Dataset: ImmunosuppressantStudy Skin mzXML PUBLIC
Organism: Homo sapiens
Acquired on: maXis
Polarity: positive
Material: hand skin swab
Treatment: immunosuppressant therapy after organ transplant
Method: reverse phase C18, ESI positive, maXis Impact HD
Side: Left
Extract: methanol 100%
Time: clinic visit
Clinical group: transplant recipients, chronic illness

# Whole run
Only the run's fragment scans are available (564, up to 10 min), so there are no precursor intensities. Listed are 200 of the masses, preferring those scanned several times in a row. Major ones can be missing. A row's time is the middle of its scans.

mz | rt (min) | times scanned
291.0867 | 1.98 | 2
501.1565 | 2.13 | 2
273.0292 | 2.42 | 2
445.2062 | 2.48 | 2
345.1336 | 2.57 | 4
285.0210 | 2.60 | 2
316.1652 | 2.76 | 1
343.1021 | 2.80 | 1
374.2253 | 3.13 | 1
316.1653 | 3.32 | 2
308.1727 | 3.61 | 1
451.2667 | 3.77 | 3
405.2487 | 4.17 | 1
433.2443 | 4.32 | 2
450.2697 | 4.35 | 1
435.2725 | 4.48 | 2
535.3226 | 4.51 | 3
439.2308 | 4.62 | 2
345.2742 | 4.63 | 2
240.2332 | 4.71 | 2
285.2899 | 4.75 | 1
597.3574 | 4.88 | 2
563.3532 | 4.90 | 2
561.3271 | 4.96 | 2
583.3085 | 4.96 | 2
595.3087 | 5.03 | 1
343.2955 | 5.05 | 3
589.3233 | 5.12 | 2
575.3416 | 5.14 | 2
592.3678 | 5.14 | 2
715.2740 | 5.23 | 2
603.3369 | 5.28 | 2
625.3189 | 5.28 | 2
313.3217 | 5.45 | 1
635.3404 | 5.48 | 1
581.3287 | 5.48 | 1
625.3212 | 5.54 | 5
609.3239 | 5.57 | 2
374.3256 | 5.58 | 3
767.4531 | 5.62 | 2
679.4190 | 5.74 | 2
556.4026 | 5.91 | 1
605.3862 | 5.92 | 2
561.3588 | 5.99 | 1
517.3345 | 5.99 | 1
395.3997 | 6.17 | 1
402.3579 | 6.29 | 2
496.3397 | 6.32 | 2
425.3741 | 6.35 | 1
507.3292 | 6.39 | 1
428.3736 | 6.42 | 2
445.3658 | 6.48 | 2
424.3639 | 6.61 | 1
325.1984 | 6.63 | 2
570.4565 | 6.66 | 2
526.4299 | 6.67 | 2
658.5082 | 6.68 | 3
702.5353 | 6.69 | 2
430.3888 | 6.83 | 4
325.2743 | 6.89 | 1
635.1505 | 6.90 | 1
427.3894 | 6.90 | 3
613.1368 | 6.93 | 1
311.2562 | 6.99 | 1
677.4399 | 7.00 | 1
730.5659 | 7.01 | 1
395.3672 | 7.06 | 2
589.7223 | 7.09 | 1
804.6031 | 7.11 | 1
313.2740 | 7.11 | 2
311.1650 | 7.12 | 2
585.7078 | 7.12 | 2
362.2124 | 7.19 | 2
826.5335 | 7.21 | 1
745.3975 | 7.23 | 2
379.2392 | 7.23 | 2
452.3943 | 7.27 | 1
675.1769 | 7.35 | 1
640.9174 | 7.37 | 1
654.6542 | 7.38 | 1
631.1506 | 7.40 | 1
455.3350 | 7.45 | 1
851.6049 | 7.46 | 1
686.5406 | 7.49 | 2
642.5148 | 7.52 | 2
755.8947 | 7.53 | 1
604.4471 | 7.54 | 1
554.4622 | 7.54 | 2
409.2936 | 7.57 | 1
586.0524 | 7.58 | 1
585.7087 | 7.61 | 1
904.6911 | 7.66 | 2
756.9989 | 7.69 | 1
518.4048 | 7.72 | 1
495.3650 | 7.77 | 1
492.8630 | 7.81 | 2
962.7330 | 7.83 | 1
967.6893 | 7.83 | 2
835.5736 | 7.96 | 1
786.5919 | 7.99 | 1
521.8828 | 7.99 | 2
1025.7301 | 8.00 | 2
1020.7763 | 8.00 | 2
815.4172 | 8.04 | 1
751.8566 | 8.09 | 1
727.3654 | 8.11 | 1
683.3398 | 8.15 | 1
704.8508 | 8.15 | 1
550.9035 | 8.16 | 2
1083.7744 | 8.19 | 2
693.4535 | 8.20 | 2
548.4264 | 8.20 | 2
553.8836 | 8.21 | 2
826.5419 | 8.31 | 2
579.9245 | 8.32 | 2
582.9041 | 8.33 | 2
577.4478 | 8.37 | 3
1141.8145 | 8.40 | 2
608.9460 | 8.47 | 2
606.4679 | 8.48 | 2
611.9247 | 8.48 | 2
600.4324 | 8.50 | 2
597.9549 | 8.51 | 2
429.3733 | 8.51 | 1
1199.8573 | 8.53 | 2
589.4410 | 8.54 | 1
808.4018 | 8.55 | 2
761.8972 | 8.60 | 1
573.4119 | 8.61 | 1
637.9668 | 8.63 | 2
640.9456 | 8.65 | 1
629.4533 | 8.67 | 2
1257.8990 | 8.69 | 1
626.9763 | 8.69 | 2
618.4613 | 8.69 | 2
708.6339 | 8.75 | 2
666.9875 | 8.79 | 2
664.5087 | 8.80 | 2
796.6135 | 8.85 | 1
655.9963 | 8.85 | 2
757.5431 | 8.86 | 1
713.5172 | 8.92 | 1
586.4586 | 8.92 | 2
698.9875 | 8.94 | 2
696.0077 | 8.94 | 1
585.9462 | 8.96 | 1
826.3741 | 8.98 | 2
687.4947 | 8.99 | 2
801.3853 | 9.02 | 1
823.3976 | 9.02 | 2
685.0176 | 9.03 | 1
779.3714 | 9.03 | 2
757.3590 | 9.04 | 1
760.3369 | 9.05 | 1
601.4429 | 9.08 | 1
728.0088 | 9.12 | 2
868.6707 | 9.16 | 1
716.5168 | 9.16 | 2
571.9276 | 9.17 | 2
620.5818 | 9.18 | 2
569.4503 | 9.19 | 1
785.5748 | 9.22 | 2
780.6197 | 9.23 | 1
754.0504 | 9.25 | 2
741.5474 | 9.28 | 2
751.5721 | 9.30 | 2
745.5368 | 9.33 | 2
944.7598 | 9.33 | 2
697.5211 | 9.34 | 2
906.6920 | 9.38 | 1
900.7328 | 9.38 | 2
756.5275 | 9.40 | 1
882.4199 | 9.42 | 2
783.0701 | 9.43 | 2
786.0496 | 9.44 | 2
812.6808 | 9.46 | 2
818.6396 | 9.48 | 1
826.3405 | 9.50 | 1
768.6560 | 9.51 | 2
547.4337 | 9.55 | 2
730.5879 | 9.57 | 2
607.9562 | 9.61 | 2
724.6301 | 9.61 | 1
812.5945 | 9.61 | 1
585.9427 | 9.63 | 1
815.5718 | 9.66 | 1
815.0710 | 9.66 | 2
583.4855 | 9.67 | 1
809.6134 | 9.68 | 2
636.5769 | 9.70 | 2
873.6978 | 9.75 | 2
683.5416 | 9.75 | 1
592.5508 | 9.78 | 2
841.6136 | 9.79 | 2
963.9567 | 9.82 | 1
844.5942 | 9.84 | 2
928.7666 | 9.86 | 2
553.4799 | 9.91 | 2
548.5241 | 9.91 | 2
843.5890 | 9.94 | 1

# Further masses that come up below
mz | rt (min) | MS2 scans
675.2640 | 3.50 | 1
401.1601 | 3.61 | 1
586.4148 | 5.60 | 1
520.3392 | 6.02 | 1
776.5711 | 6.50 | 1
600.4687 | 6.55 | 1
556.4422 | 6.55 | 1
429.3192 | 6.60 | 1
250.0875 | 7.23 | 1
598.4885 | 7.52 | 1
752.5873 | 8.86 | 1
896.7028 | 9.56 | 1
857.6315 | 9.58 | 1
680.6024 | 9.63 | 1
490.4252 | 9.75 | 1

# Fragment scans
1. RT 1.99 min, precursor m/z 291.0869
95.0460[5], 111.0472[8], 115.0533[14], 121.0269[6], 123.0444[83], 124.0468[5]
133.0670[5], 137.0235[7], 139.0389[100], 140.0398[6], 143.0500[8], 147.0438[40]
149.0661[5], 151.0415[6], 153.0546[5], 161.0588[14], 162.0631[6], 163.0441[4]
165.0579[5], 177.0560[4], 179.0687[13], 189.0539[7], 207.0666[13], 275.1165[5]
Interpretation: Tentative: epicatechin (C15H14O6, [M+H]+), Oc1cc(O)c2c(c1)OC(c1ccc(O)c(O)c1)C(O)C2, or a close isomer. Could also be 3`,4,4`,5,7-Pentahydroxyflavan (Oc1cc(O)c2c(c1)OC(c1ccc(O)c(O)c1)CC2O). Belongs to Phenylpropanoids and polyketides / Flavonoids.
Peak assignments:
115.0533 = C9H7+
123.0444 = C7H7O2+
137.0235 = C7H5O3+
139.0389 = C7H7O3+
143.0500 = C10H7O+
147.0438 = C9H7O2+
153.0546 = C8H9O3+
161.0588 = C10H9O2+
189.0539 = C11H9O3+
207.0666 = C11H11O4+ (C4H4O2 lost)

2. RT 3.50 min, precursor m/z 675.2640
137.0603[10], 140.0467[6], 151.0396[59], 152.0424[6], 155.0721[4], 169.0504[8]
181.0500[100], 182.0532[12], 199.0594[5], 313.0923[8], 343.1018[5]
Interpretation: [M+H]+ of C34H42O14; a weak lead is COc1cc(CC(CO)C(CO)Cc2ccc(OC3OC(COC(=O)c4ccc(O)c(OC)c4)C(O)C(O)C3O)c(OC)c2)ccc1O or something close to it. Likely class: Lignan glycosides.
Peak assignments:
137.0603 = C8H9O2+
151.0396 = C8H7O3+
169.0504 = C8H9O4+
181.0500 = C9H9O4+
199.0594 = C9H11O5+
313.0923 = C14H17O8+
343.1018 = C15H19O9+

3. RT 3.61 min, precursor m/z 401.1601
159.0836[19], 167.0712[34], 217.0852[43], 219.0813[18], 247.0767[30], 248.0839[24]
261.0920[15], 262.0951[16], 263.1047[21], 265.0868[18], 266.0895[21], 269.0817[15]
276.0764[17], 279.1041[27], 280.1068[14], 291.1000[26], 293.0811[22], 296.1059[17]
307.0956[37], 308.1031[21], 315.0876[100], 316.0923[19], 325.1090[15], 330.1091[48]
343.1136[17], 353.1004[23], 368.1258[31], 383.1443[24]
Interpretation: [M+H-H2O]+ of C22H26O8; a weak lead is syringaresinol, COc1cc(C2OCC3C(c4cc(OC)c(O)c(OC)c4)OCC23)cc(OC)c1O or something close to it.
Peak assignments:
167.0712 = C9H11O3+
217.0852 = C13H13O3+
219.0813 = C16H11O+
248.0839 = C17H12O2+•
265.0868 = C17H13O3+
269.0817 = C16H13O4+
291.1000 = C19H15O3+
296.1059 = C18H16O4+•
307.0956 = C19H15O4+
308.1031 = C19H16O4+•
315.0876 = C17H15O6+ (C5H10O lost)
325.1090 = C19H17O5+ (C3H8O2 lost)
330.1091 = C18H18O6+•
353.1004 = C20H17O6+
368.1258 = C21H20O6+•
Chance of each structure for C22H26O8 [M+H-H2O]+:
syringaresinol, COc1cc(C2OCC3C(c4cc(OC)c(O)c(OC)c4)OCC23)cc(OC)c1O, p=0.29
something else, p=0.71

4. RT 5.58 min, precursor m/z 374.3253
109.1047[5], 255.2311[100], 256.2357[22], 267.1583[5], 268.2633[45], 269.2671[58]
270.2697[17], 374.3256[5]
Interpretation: [M]+ of C21H44NO4; a weak lead is bis(2-hydroxyethyl)-methyl-(2-tetradecanoyloxyethyl)azanium, CCCCCCCCCCCCCC(=O)OCC[N+](C)(CCO)CCO or something close to it.
Peak assignments:
255.2311 = C16H31O2+
268.2633 = C17H34NO+
374.3256 = C21H44NO4+ (precursor)

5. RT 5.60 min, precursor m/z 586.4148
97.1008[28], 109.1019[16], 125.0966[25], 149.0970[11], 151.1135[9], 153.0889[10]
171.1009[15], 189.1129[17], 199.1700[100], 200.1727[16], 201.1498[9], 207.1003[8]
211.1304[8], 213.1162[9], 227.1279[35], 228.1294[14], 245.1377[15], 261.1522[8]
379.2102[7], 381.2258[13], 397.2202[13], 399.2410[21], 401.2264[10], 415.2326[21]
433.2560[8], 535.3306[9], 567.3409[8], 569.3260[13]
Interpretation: Tentatively CCCCCCCCCC(=O)OCCOCCOCCOCCOCCOCCOCCOCCOCCO (C28H56O11, [M+NH4]+). This scan alone may not settle the call.
Peak assignments:
97.1008 = C7H13+
109.1019 = C8H13+
125.0966 = C8H13O+
149.0970 = C10H13O+
171.1009 = C9H15O3+
189.1129 = C9H17O4+
199.1700 = C12H23O2+
201.1498 = C11H21O3+
207.1003 = C12H15O3+
227.1279 = C12H19O4+
245.1377 = C12H21O5+
Chance of each structure for C28H56O11 [M+NH4]+:
CCCCCCCCCC(=O)OCCOCCOCCOCCOCCOCCOCCOCCOCCO, p=0.69
something else, p=0.31

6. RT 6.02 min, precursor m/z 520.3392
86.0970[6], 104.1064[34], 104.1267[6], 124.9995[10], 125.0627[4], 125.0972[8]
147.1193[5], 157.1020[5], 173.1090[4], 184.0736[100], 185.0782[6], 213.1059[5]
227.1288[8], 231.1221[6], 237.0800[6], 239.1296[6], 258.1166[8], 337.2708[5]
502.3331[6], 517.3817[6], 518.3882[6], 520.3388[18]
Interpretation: [M+H]+ of LPC 18:2, C26H50NO7P (rule-based lipid annotation). Double-bond position and branching are not determined.
Peak assignments:
86.0970 = C5H12N+
104.1064 = C5H14NO+
124.9995 = C2H6O4P+
157.1020 = C12H13+
184.0736 = C5H15NO4P+
227.1288 = C12H19O4+
520.3388 = C26H51NO7P+ (precursor)

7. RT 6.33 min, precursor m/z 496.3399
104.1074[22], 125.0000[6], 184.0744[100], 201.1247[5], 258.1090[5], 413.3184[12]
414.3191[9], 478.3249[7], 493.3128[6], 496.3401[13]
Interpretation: Lipid: LPC 16:0 (C24H50NO7P, [M+H]+).
Peak assignments:
104.1074 = C5H14NO+
125.0000 = C2H6O4P+
184.0744 = C5H15NO4P+
258.1090 = C8H21NO6P+
496.3401 = C24H51NO7P+ (precursor)

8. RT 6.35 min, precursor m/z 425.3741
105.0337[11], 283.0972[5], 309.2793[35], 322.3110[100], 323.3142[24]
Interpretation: [M+H]+ of C25H48N2O3; a weak lead is CCCCCCCCC=CCCCCCCCC(=O)NCCC[N+](C)(C)CC(=O)[O-] or something close to it.
Peak assignments:
105.0337 = C7H5O+
309.2793 = C20H37O2+
322.3110 = C21H40NO+

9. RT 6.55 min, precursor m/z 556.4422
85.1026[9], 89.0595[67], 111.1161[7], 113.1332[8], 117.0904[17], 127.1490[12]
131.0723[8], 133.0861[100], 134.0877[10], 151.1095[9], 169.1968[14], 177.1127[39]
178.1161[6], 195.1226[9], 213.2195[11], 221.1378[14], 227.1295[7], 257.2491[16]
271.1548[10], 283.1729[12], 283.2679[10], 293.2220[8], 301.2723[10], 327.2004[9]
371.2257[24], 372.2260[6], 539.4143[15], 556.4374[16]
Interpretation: [M+NH4]+ of C28H58O9; a weak lead is Octaethylene glycol monododecyl ether, CCCCCCCCCCCCOCCOCCOCCOCCOCCOCCOCCOCCO or something close to it. Likely class: Organooxygen compounds.
Peak assignments:
89.0595 = C4H9O2+
111.1161 = C8H15+
113.1332 = C8H17+
117.0904 = C6H13O2+
127.1490 = C9H19+
195.1226 = C8H19O5+
221.1378 = C10H21O5+
257.2491 = C16H33O2+
271.1548 = C14H23O5+
301.2723 = C18H37O3+
327.2004 = C14H31O8+
371.2257 = C16H35O9+
539.4143 = C28H59O9+ (NH3 lost)
556.4374 = C28H62NO9+ (precursor)

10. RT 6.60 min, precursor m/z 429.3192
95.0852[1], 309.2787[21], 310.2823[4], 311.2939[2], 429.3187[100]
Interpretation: [M+Na]+ of C22H46O6; a weak lead is Laureth-5, CCCCCCCCCCCCOCCOCCOCCOCCOCCO or something close to it. Likely class: Organooxygen compounds. Another ion of the same compound would help confirm this.
Peak assignments:
95.0852 = C7H11+
309.2787 = C20H37O2+
311.2939 = C20H39O2+
429.3187 = C22H46NaO6+ (precursor)

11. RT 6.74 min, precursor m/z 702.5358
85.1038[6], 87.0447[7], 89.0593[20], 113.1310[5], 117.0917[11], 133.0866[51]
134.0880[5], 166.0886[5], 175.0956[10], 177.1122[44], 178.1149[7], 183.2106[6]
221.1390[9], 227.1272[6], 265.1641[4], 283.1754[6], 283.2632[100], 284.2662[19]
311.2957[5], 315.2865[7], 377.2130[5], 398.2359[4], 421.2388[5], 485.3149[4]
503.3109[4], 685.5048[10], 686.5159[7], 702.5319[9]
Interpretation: [M+NH4]+ of C35H72O12; a weak lead is CCCCCCCCCCCCCOCCOCCOCCOCCOCCOCCOCCOCCOCCOCCOCCO or something close to it. Likely class: Organooxygen compounds.
Peak assignments:
87.0447 = C4H7O2+
89.0593 = C4H9O2+
117.0917 = C6H13O2+
175.0956 = C8H15O4+
183.2106 = C13H27+
221.1390 = C10H21O5+
227.1272 = C12H19O4+
265.1641 = C12H25O6+
283.1754 = C12H27O7+
311.2957 = C20H39O2+
702.5319 = C35H76NO12+ (precursor)
Chance of each structure for C35H72O12 [M+NH4]+:
CCCCCCCCCCCCCOCCOCCOCCOCCOCCOCCOCCOCCOCCOCCOCCO, p=0.39
CC(C)CCCCCCCCCCOCCOCCOCCOCCOCCOCCOCCOCCOCCOCCOCCO, p=0.07
something else, p=0.54

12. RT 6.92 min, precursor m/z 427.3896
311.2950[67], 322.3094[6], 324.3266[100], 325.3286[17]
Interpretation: [M+H]+ of C25H50N2O3; a weak lead is carboxymethyl-dimethyl-[3-(octadecanoylamino)propyl]azanium, CCCCCCCCCCCCCCCCCC(=O)NCCC[N+](C)(C)CC(=O)[O-] or something close to it.
Peak assignments:
311.2950 = C20H39O2+
322.3094 = C21H40NO+
324.3266 = C21H42NO+

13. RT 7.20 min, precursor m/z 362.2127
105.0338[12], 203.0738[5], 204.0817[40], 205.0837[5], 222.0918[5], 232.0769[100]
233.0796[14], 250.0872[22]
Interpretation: Neutral formula C24H27NO2 ([M+H]+); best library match Octocrylene, SMILES CCCCC(CC)COC(=O)C(C#N)=C(c1ccccc1)c1ccccc1. Compound class: Benzene and substituted derivatives.
Peak assignments:
105.0338 = C7H5O+
204.0817 = C15H10N+ (*C(C#N)=C(c1ccccc1)c1ccccc1)
232.0769 = C16H10NO+ (*C(=O)C(C#N)=C(c1ccccc1)c1ccccc1)
250.0872 = C16H12NO2+ (*OC(=O)C(C#N)=C(c1ccccc1)c1ccccc1)

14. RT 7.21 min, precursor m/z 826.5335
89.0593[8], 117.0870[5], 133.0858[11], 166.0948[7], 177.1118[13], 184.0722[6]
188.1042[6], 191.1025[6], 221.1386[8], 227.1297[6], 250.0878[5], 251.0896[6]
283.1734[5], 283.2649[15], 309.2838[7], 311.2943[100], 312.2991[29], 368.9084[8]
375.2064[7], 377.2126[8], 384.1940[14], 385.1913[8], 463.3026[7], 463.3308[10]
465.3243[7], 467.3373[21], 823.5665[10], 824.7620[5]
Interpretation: A weak lead: PC 40:9;O, C48H78NO9P, [M+H-H2O]+. This scan alone may not settle the call.
Peak assignments:
184.0722 = C5H15NO4P+
250.0878 = C16H12NO2+
311.2943 = C20H39O2+
375.2064 = C22H32O3P+
377.2126 = C25H29O3+
385.1913 = C23H30O3P+

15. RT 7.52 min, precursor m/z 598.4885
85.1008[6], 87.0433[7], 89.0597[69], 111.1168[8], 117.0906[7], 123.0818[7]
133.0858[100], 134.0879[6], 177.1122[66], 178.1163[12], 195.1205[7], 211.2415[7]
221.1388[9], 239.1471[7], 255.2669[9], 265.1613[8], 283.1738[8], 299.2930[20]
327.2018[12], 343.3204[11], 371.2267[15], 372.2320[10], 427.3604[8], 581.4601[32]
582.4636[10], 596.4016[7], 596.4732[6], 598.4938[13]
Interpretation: [M+NH4]+ of C31H64O9; a weak lead is CCCCCCCCCCCCCCCOCCOCCOCCOCCOCCOCCOCCOCCO or something close to it. Likely class: Organooxygen compounds.
Peak assignments:
85.1008 = C6H13+
87.0433 = C4H7O2+
111.1168 = C8H15+
117.0906 = C6H13O2+
211.2415 = C15H31+
255.2669 = C17H35O+
283.1738 = C12H27O7+
299.2930 = C19H39O2+
327.2018 = C14H31O8+
371.2267 = C16H35O9+
581.4601 = C31H65O9+ (NH3 lost)
598.4938 = C31H68NO9+ (precursor)
Chance of each structure for C31H64O9 [M+NH4]+:
CCCCCCCCCCCCCCCOCCOCCOCCOCCOCCOCCOCCOCCO, p=0.41
something else, p=0.59

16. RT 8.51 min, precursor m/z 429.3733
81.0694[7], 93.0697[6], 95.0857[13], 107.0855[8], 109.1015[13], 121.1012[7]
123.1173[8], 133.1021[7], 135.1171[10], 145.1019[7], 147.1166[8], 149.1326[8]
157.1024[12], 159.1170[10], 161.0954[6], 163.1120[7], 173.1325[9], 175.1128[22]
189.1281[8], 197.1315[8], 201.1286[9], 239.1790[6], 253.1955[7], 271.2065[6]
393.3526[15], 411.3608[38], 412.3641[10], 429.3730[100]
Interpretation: [M+H]+ of C29H48O2; a weak lead is CCC(CCC(C)C1CCC2C3C(=O)C=C4CC(O)CCC4(C)C3CCC12C)C(C)C or something close to it. Likely class: Steroids and steroid derivatives.
Peak assignments:
81.0694 = C6H9+
93.0697 = C7H9+
95.0857 = C7H11+
107.0855 = C8H11+
109.1015 = C8H13+
121.1012 = C9H13+
123.1173 = C9H15+
135.1171 = C10H15+
145.1019 = C11H13+
147.1166 = C11H15+
149.1326 = C11H17+
159.1170 = C12H15+
161.0954 = C11H13O+
163.1120 = C11H15O+
173.1325 = C13H17+
175.1128 = C12H15O+
189.1281 = C13H17O+
197.1315 = C15H17+
201.1286 = C14H17O+
271.2065 = C19H27O+
393.3526 = C29H45+ (2 H2O lost)
411.3608 = C29H47O+ (H2O lost)
429.3730 = C29H49O2+ (precursor)
Chance of each structure for C29H48O2 [M+H]+:
CCC(CCC(C)C1CCC2C3C(=O)C=C4CC(O)CCC4(C)C3CCC12C)C(C)C, p=0.24
6alpha-hydroxystigmast-4-en-3-one, CCC(CCC(C)C1CCC2C3CC(O)C4=CC(=O)CCC4(C)C3CCC12C)C(C)C, p=0.10
CCC(CCC(C)C1CCC2C3C(C=O)=C4CC(O)CCC4(C)C3CCC12C)C(C)C, p=0.05
something else, p=0.61

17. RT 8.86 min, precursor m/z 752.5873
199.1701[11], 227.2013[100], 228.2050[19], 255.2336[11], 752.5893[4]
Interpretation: [M+NH4]+ of C40H78O11; a weak lead is CCCCCCCCCCCC(=O)OCCOCCOCCOCCOCCOCCOCCOCCOC(=O)CCCCCCCCCCC or something close to it. Likely class: Glycerolipids.
Peak assignments:
199.1701 = C12H23O2+
227.2013 = C14H27O2+
255.2336 = C16H31O2+
752.5893 = C40H82NO11+ (precursor)

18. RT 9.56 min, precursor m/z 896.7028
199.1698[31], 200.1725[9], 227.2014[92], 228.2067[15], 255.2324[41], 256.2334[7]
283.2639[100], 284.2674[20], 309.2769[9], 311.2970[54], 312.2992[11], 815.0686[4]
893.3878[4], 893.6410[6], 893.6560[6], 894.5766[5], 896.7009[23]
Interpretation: [M+NH4]+ of C48H94O13; a weak lead is CCCCCCCCCCCCCCCC(=O)OCCOCCOCCOCCOCCOCCOCCOCCOCCOCCOC(=O)CCCCCCCCCCC or something close to it. This scan alone may not settle the call.
Peak assignments:
199.1698 = C12H23O2+
227.2014 = C14H27O2+
255.2324 = C16H31O2+
896.7009 = C48H98NO13+ (precursor)

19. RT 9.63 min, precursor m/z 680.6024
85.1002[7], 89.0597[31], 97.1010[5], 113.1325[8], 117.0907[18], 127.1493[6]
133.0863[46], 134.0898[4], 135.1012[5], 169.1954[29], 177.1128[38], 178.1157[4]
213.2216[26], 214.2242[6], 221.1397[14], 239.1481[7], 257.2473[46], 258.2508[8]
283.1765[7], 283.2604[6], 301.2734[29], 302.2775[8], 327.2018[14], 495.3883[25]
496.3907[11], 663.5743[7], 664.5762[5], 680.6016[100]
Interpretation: [M+NH4]+ of C38H78O8; a weak lead is CCCCCCCCCCCCOCCOCCOCCOCCOCCOCCOCCOCCCCCCCCCCCC or something close to it. Likely class: Organooxygen compounds.
Peak assignments:
85.1002 = C6H13+
97.1010 = C7H13+
113.1325 = C8H17+
117.0907 = C6H13O2+
135.1012 = C6H15O3+
169.1954 = C12H25+
213.2216 = C14H29O+
239.1481 = C10H23O6+
257.2473 = C16H33O2+
283.1765 = C12H27O7+
301.2734 = C18H37O3+
327.2018 = C14H31O8+
495.3883 = C26H55O8+
663.5743 = C38H79O8+ (NH3 lost)
664.5762 = C37H78NO8+ (CH4 lost)
680.6016 = C38H82NO8+ (precursor)

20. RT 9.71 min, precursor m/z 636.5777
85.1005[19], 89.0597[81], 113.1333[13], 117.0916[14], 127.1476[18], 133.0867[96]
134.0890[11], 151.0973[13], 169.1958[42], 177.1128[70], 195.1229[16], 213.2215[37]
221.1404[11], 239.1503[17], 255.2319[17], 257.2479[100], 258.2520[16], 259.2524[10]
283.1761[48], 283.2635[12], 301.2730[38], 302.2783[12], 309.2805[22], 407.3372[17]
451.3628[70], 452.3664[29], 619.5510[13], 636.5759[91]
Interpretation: [M+NH4]+ of C36H74O7; a weak lead is CCCCCCCCCCCCOCCOCCOCCOCCOCCOCCOCCCCCCCCCCCC or something close to it. Likely class: Organooxygen compounds.
Peak assignments:
85.1005 = C6H13+
113.1333 = C8H17+
117.0916 = C6H13O2+
127.1476 = C9H19+
151.0973 = C6H15O4+
169.1958 = C12H25+
195.1229 = C8H19O5+
213.2215 = C14H29O+
239.1503 = C10H23O6+
255.2319 = C16H31O2+
257.2479 = C16H33O2+
283.1761 = C12H27O7+
301.2730 = C18H37O3+
309.2805 = C20H37O2+
407.3372 = C22H47O6+
451.3628 = C24H51O7+
619.5510 = C36H75O7+ (NH3 lost)
636.5759 = C36H78NO7+ (precursor)
Chance of each structure for C36H74O7 [M+NH4]+:
CCCCCCCCCCCCOCCOCCOCCOCCOCCOCCOCCCCCCCCCCCC, p=0.41
something else, p=0.59

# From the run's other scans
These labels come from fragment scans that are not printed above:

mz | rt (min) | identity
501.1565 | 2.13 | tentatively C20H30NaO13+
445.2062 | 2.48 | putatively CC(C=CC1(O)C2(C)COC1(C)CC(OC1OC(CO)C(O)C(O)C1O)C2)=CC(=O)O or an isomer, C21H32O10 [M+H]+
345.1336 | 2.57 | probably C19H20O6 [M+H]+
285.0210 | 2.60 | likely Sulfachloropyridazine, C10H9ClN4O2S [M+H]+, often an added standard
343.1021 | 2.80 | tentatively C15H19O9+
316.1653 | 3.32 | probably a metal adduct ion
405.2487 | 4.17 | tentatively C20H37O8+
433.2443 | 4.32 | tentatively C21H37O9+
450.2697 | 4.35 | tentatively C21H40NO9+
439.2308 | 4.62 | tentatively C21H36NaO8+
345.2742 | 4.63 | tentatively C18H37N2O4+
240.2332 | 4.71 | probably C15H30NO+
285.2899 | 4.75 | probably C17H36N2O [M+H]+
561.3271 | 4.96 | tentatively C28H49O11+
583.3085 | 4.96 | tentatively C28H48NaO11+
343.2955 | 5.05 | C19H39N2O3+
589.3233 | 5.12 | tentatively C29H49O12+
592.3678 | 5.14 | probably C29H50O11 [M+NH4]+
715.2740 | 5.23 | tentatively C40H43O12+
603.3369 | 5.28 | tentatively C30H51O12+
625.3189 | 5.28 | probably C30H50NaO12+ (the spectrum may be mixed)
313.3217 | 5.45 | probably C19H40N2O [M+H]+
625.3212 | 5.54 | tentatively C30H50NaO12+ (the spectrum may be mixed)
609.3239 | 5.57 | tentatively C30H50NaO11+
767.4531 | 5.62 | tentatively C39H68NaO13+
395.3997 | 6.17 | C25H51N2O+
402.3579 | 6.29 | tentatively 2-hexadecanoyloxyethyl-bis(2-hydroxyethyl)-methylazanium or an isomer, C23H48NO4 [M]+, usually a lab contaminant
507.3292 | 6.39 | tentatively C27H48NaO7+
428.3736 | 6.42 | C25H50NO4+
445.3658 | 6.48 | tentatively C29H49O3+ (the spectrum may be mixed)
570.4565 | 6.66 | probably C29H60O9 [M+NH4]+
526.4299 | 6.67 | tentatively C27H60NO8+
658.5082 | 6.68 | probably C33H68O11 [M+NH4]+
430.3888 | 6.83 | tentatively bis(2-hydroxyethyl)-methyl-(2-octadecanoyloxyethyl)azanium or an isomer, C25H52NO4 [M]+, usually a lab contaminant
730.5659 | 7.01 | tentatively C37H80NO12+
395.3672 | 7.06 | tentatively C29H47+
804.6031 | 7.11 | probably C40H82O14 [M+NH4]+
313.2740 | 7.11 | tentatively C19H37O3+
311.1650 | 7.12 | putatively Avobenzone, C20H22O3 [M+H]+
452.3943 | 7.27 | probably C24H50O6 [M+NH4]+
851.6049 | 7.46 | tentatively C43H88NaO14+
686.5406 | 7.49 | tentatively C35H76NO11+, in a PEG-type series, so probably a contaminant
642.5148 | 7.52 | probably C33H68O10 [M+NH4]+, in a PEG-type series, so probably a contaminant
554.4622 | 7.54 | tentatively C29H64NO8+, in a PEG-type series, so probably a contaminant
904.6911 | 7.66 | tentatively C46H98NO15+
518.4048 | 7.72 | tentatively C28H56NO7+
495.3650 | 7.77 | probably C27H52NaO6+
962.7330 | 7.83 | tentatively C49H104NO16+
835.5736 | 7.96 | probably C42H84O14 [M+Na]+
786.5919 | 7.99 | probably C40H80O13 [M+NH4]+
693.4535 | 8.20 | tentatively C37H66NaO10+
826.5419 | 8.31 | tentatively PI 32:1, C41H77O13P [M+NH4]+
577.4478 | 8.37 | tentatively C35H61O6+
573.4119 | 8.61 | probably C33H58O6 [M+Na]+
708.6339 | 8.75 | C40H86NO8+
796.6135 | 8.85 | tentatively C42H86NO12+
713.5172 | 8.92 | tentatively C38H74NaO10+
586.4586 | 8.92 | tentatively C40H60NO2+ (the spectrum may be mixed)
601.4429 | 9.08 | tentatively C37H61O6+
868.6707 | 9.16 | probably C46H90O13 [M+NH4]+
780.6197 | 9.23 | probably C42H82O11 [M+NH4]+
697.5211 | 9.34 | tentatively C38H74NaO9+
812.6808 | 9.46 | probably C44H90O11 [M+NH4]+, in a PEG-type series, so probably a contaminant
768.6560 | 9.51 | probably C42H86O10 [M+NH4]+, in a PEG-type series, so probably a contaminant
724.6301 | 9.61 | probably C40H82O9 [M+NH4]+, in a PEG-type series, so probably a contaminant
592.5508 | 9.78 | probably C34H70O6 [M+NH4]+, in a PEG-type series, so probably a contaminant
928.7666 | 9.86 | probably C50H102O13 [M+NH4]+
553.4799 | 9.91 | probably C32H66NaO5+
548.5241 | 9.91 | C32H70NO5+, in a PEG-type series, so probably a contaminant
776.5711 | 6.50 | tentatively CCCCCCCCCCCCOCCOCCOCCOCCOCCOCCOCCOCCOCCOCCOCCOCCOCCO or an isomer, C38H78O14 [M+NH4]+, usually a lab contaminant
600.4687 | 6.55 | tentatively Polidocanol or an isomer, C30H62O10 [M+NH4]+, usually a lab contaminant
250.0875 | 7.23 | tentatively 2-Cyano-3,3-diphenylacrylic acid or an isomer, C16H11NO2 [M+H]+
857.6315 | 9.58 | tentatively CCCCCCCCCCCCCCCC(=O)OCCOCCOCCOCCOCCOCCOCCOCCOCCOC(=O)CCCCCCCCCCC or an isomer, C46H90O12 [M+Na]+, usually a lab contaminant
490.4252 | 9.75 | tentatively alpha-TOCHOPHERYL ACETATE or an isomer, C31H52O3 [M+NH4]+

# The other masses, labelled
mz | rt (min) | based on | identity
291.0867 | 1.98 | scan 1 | tentatively epicatechin or an isomer, C15H14O6 [M+H]+
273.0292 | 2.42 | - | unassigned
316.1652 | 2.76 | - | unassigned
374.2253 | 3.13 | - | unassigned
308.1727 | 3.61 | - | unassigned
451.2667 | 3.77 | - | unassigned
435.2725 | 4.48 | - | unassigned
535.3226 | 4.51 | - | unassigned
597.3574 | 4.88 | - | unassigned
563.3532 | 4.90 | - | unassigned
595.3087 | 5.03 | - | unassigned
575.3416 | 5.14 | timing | probably [M+H]+ of the molecule that gives 592.3678 (C29H50O11)
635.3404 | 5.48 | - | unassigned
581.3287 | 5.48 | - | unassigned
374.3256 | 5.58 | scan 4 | tentatively bis(2-hydroxyethyl)-methyl-(2-tetradecanoyloxyethyl)azanium or an isomer, C21H44NO4 [M]+, usually a lab contaminant
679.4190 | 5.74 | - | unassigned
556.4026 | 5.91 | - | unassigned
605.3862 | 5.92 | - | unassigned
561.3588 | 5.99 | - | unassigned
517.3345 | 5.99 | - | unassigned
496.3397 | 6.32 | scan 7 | LPC 16:0, C24H50NO7P [M+H]+
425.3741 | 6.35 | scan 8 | tentatively CCCCCCCCC=CCCCCCCCC(=O)NCCC[N+](C)(C)CC(=O)[O-] or an isomer, C25H48N2O3 [M+H]+, usually a lab contaminant
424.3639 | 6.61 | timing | probably [M+NH4]+ of the molecule that gives 429.3192 (tentatively Laureth-5 or an isomer), usually a lab contaminant
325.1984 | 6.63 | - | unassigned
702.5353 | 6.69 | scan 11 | tentatively CCCCCCCCCCCCCOCCOCCOCCOCCOCCOCCOCCOCCOCCOCCOCCO or an isomer, C35H72O12 [M+NH4]+, usually a lab contaminant
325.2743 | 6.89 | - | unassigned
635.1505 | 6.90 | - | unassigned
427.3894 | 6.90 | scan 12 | tentatively carboxymethyl-dimethyl-[3-(octadecanoylamino)propyl]azanium or an isomer, C25H50N2O3 [M+H]+, usually a lab contaminant
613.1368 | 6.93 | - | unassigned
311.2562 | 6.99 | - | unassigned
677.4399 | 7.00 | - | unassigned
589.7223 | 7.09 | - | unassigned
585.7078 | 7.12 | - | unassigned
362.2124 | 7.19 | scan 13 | putatively Octocrylene, C24H27NO2 [M+H]+, usually a lab contaminant
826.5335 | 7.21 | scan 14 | tentatively PC 40:9;O, C48H78NO9P [M+H-H2O]+
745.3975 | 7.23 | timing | probably [2M+Na]+ of the molecule that gives 362.2124 (putatively Octocrylene), usually a lab contaminant
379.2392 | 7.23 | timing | probably [M+NH4]+ of the molecule that gives 362.2124 (putatively Octocrylene), usually a lab contaminant
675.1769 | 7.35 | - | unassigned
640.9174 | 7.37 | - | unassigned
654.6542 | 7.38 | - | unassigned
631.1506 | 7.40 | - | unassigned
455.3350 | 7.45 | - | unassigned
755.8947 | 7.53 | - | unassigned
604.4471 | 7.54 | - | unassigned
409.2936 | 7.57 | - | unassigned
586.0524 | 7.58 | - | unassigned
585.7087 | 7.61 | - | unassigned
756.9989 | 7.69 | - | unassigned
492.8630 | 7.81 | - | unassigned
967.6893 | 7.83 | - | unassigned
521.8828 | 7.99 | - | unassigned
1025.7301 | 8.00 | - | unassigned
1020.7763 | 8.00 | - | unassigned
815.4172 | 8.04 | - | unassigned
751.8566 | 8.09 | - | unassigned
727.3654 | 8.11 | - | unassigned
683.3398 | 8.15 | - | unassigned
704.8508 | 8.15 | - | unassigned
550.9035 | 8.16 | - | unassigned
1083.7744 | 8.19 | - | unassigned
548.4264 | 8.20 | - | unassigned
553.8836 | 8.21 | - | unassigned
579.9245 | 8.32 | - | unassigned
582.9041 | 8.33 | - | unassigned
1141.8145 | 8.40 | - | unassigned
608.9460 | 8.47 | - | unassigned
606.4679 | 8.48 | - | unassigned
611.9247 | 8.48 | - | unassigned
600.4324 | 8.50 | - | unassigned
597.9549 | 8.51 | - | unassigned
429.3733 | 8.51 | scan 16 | tentatively CCC(CCC(C)C1CCC2C3C(=O)C=C4CC(O)CCC4(C)C3CCC12C)C(C)C or an isomer, C29H48O2 [M+H]+
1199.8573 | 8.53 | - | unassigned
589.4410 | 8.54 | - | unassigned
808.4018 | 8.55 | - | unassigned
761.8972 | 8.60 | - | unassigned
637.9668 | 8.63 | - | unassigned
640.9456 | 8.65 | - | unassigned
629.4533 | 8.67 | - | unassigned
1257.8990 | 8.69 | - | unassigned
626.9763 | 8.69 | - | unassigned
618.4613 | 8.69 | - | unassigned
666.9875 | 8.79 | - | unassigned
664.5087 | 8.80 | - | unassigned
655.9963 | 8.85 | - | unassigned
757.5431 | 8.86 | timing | probably [M+Na]+ of the molecule that gives 752.5873 (C40H78O11), usually a lab contaminant
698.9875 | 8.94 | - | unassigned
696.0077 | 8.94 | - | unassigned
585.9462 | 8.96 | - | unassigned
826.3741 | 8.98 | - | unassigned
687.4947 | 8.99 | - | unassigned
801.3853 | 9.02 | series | probably an ethoxylated polymer, in a series 44.026 Da apart in neutral mass
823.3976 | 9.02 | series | probably an ethoxylated polymer, in a series 44.026 Da apart in neutral mass
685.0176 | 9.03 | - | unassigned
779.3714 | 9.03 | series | probably an ethoxylated polymer, in a series 44.026 Da apart in neutral mass
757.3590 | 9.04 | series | probably an ethoxylated polymer, in a series 44.026 Da apart in neutral mass
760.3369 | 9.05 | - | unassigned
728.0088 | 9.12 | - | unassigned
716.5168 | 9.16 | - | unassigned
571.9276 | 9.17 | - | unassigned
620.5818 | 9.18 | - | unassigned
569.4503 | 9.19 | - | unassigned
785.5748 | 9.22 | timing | probably [M+Na]+ of the molecule that gives 780.6197 (C42H82O11)
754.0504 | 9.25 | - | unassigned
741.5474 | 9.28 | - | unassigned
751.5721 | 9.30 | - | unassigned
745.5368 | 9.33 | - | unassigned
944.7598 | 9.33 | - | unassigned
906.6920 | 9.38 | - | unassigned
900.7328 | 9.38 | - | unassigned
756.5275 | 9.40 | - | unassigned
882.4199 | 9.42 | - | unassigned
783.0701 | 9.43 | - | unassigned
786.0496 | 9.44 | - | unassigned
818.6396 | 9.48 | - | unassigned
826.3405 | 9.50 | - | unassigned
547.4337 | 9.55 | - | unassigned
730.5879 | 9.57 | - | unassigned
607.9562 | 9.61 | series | probably an ethoxylated polymer, in a series 44.026 Da apart in neutral mass
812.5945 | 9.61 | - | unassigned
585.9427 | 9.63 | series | probably an ethoxylated polymer, in a series 44.026 Da apart in neutral mass
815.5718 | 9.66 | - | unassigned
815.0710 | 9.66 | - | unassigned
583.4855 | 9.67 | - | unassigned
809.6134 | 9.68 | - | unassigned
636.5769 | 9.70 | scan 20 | tentatively CCCCCCCCCCCCOCCOCCOCCOCCOCCOCCOCCCCCCCCCCCC or an isomer, C36H74O7 [M+NH4]+, usually a lab contaminant
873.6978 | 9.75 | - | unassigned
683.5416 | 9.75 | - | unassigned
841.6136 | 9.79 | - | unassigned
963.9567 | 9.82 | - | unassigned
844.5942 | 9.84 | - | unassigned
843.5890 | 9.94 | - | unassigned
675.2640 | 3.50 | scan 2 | tentatively COc1cc(CC(CO)C(CO)Cc2ccc(OC3OC(COC(=O)c4ccc(O)c(OC)c4)C(O)C(O)C3O)c(OC)c2)ccc1O or an isomer, C34H42O14 [M+H]+
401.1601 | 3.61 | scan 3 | tentatively syringaresinol or an isomer, C22H26O8 [M+H-H2O]+
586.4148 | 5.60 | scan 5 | tentatively CCCCCCCCCC(=O)OCCOCCOCCOCCOCCOCCOCCOCCOCCO, C28H56O11 [M+NH4]+, usually a lab contaminant
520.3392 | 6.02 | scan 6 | LPC 18:2, C26H50NO7P [M+H]+
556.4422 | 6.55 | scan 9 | tentatively Octaethylene glycol monododecyl ether or an isomer, C28H58O9 [M+NH4]+, usually a lab contaminant
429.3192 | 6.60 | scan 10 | tentatively Laureth-5 or an isomer, C22H46O6 [M+Na]+, usually a lab contaminant
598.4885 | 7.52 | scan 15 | tentatively CCCCCCCCCCCCCCCOCCOCCOCCOCCOCCOCCOCCOCCO or an isomer, C31H64O9 [M+NH4]+, usually a lab contaminant
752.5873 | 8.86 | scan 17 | tentatively CCCCCCCCCCCC(=O)OCCOCCOCCOCCOCCOCCOCCOCCOC(=O)CCCCCCCCCCC or an isomer, C40H78O11 [M+NH4]+, usually a lab contaminant
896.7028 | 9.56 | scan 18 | tentatively CCCCCCCCCCCCCCCC(=O)OCCOCCOCCOCCOCCOCCOCCOCCOCCOCCOC(=O)CCCCCCCCCCC or an isomer, C48H94O13 [M+NH4]+, usually a lab contaminant
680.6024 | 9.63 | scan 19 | tentatively CCCCCCCCCCCCOCCOCCOCCOCCOCCOCCOCCOCCCCCCCCCCCC or an isomer, C38H78O8 [M+NH4]+, usually a lab contaminant

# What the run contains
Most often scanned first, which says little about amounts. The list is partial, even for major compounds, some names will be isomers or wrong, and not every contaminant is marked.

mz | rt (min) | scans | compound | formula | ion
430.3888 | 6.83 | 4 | tentatively bis(2-hydroxyethyl)-methyl-(2-octadecanoyloxyethyl)azanium or an isomer, usually a lab contaminant | C25H52NO4 | [M]+
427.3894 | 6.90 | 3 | tentatively carboxymethyl-dimethyl-[3-(octadecanoylamino)propyl]azanium or an isomer, usually a lab contaminant | C25H50N2O3 | [M+H]+
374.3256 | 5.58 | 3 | tentatively bis(2-hydroxyethyl)-methyl-(2-tetradecanoyloxyethyl)azanium or an isomer, usually a lab contaminant | C21H44NO4 | [M]+
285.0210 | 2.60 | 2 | likely Sulfachloropyridazine, often an added standard | C10H9ClN4O2S | [M+H]+
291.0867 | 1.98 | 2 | tentatively epicatechin or an isomer | C15H14O6 | [M+H]+
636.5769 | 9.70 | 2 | tentatively CCCCCCCCCCCCOCCOCCOCCOCCOCCOCCOCCCCCCCCCCCC or an isomer, usually a lab contaminant | C36H74O7 | [M+NH4]+
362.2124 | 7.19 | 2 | putatively Octocrylene, usually a lab contaminant | C24H27NO2 | [M+H]+
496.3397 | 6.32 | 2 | LPC 16:0 | C24H50NO7P | [M+H]+
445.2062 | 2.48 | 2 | putatively CC(C=CC1(O)C2(C)COC1(C)CC(OC1OC(CO)C(O)C(O)C1O)C2)=CC(=O)O or an isomer | C21H32O10 | [M+H]+
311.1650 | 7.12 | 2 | putatively Avobenzone | C20H22O3 | [M+H]+
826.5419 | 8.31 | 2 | tentatively PI 32:1 | C41H77O13P | [M+NH4]+
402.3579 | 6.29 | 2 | tentatively 2-hexadecanoyloxyethyl-bis(2-hydroxyethyl)-methylazanium or an isomer, usually a lab contaminant | C23H48NO4 | [M]+
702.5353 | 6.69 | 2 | tentatively CCCCCCCCCCCCCOCCOCCOCCOCCOCCOCCOCCOCCOCCOCCOCCO or an isomer, usually a lab contaminant | C35H72O12 | [M+NH4]+
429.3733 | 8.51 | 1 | tentatively CCC(CCC(C)C1CCC2C3C(=O)C=C4CC(O)CCC4(C)C3CCC12C)C(C)C or an isomer | C29H48O2 | [M+H]+
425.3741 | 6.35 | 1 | tentatively CCCCCCCCC=CCCCCCCCC(=O)NCCC[N+](C)(C)CC(=O)[O-] or an isomer, usually a lab contaminant | C25H48N2O3 | [M+H]+
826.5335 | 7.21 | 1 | tentatively PC 40:9;O | C48H78NO9P | [M+H-H2O]+
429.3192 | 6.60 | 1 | tentatively Laureth-5 or an isomer, usually a lab contaminant | C22H46O6 | [M+Na]+
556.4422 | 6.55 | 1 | tentatively Octaethylene glycol monododecyl ether or an isomer, usually a lab contaminant | C28H58O9 | [M+NH4]+
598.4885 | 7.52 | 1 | tentatively CCCCCCCCCCCCCCCOCCOCCOCCOCCOCCOCCOCCOCCO or an isomer, usually a lab contaminant | C31H64O9 | [M+NH4]+
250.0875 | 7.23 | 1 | tentatively 2-Cyano-3,3-diphenylacrylic acid or an isomer | C16H11NO2 | [M+H]+
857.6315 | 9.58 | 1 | tentatively CCCCCCCCCCCCCCCC(=O)OCCOCCOCCOCCOCCOCCOCCOCCOCCOC(=O)CCCCCCCCCCC or an isomer, usually a lab contaminant | C46H90O12 | [M+Na]+
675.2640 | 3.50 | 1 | tentatively COc1cc(CC(CO)C(CO)Cc2ccc(OC3OC(COC(=O)c4ccc(O)c(OC)c4)C(O)C(O)C3O)c(OC)c2)ccc1O or an isomer | C34H42O14 | [M+H]+
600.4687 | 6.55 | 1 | tentatively Polidocanol or an isomer, usually a lab contaminant | C30H62O10 | [M+NH4]+
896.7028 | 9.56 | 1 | tentatively CCCCCCCCCCCCCCCC(=O)OCCOCCOCCOCCOCCOCCOCCOCCOCCOCCOC(=O)CCCCCCCCCCC or an isomer, usually a lab contaminant | C48H94O13 | [M+NH4]+
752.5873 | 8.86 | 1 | tentatively CCCCCCCCCCCC(=O)OCCOCCOCCOCCOCCOCCOCCOCCOC(=O)CCCCCCCCCCC or an isomer, usually a lab contaminant | C40H78O11 | [M+NH4]+
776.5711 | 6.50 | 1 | tentatively CCCCCCCCCCCCOCCOCCOCCOCCOCCOCCOCCOCCOCCOCCOCCOCCOCCO or an isomer, usually a lab contaminant | C38H78O14 | [M+NH4]+
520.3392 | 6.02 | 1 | LPC 18:2 | C26H50NO7P | [M+H]+
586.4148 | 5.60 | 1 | tentatively CCCCCCCCCC(=O)OCCOCCOCCOCCOCCOCCOCCOCCOCCO, usually a lab contaminant | C28H56O11 | [M+NH4]+
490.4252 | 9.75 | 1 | tentatively alpha-TOCHOPHERYL ACETATE or an isomer | C31H52O3 | [M+NH4]+
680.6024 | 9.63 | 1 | tentatively CCCCCCCCCCCCOCCOCCOCCOCCOCCOCCOCCOCCCCCCCCCCCC or an isomer, usually a lab contaminant | C38H78O8 | [M+NH4]+
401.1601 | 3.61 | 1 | tentatively syringaresinol or an isomer | C22H26O8 | [M+H-H2O]+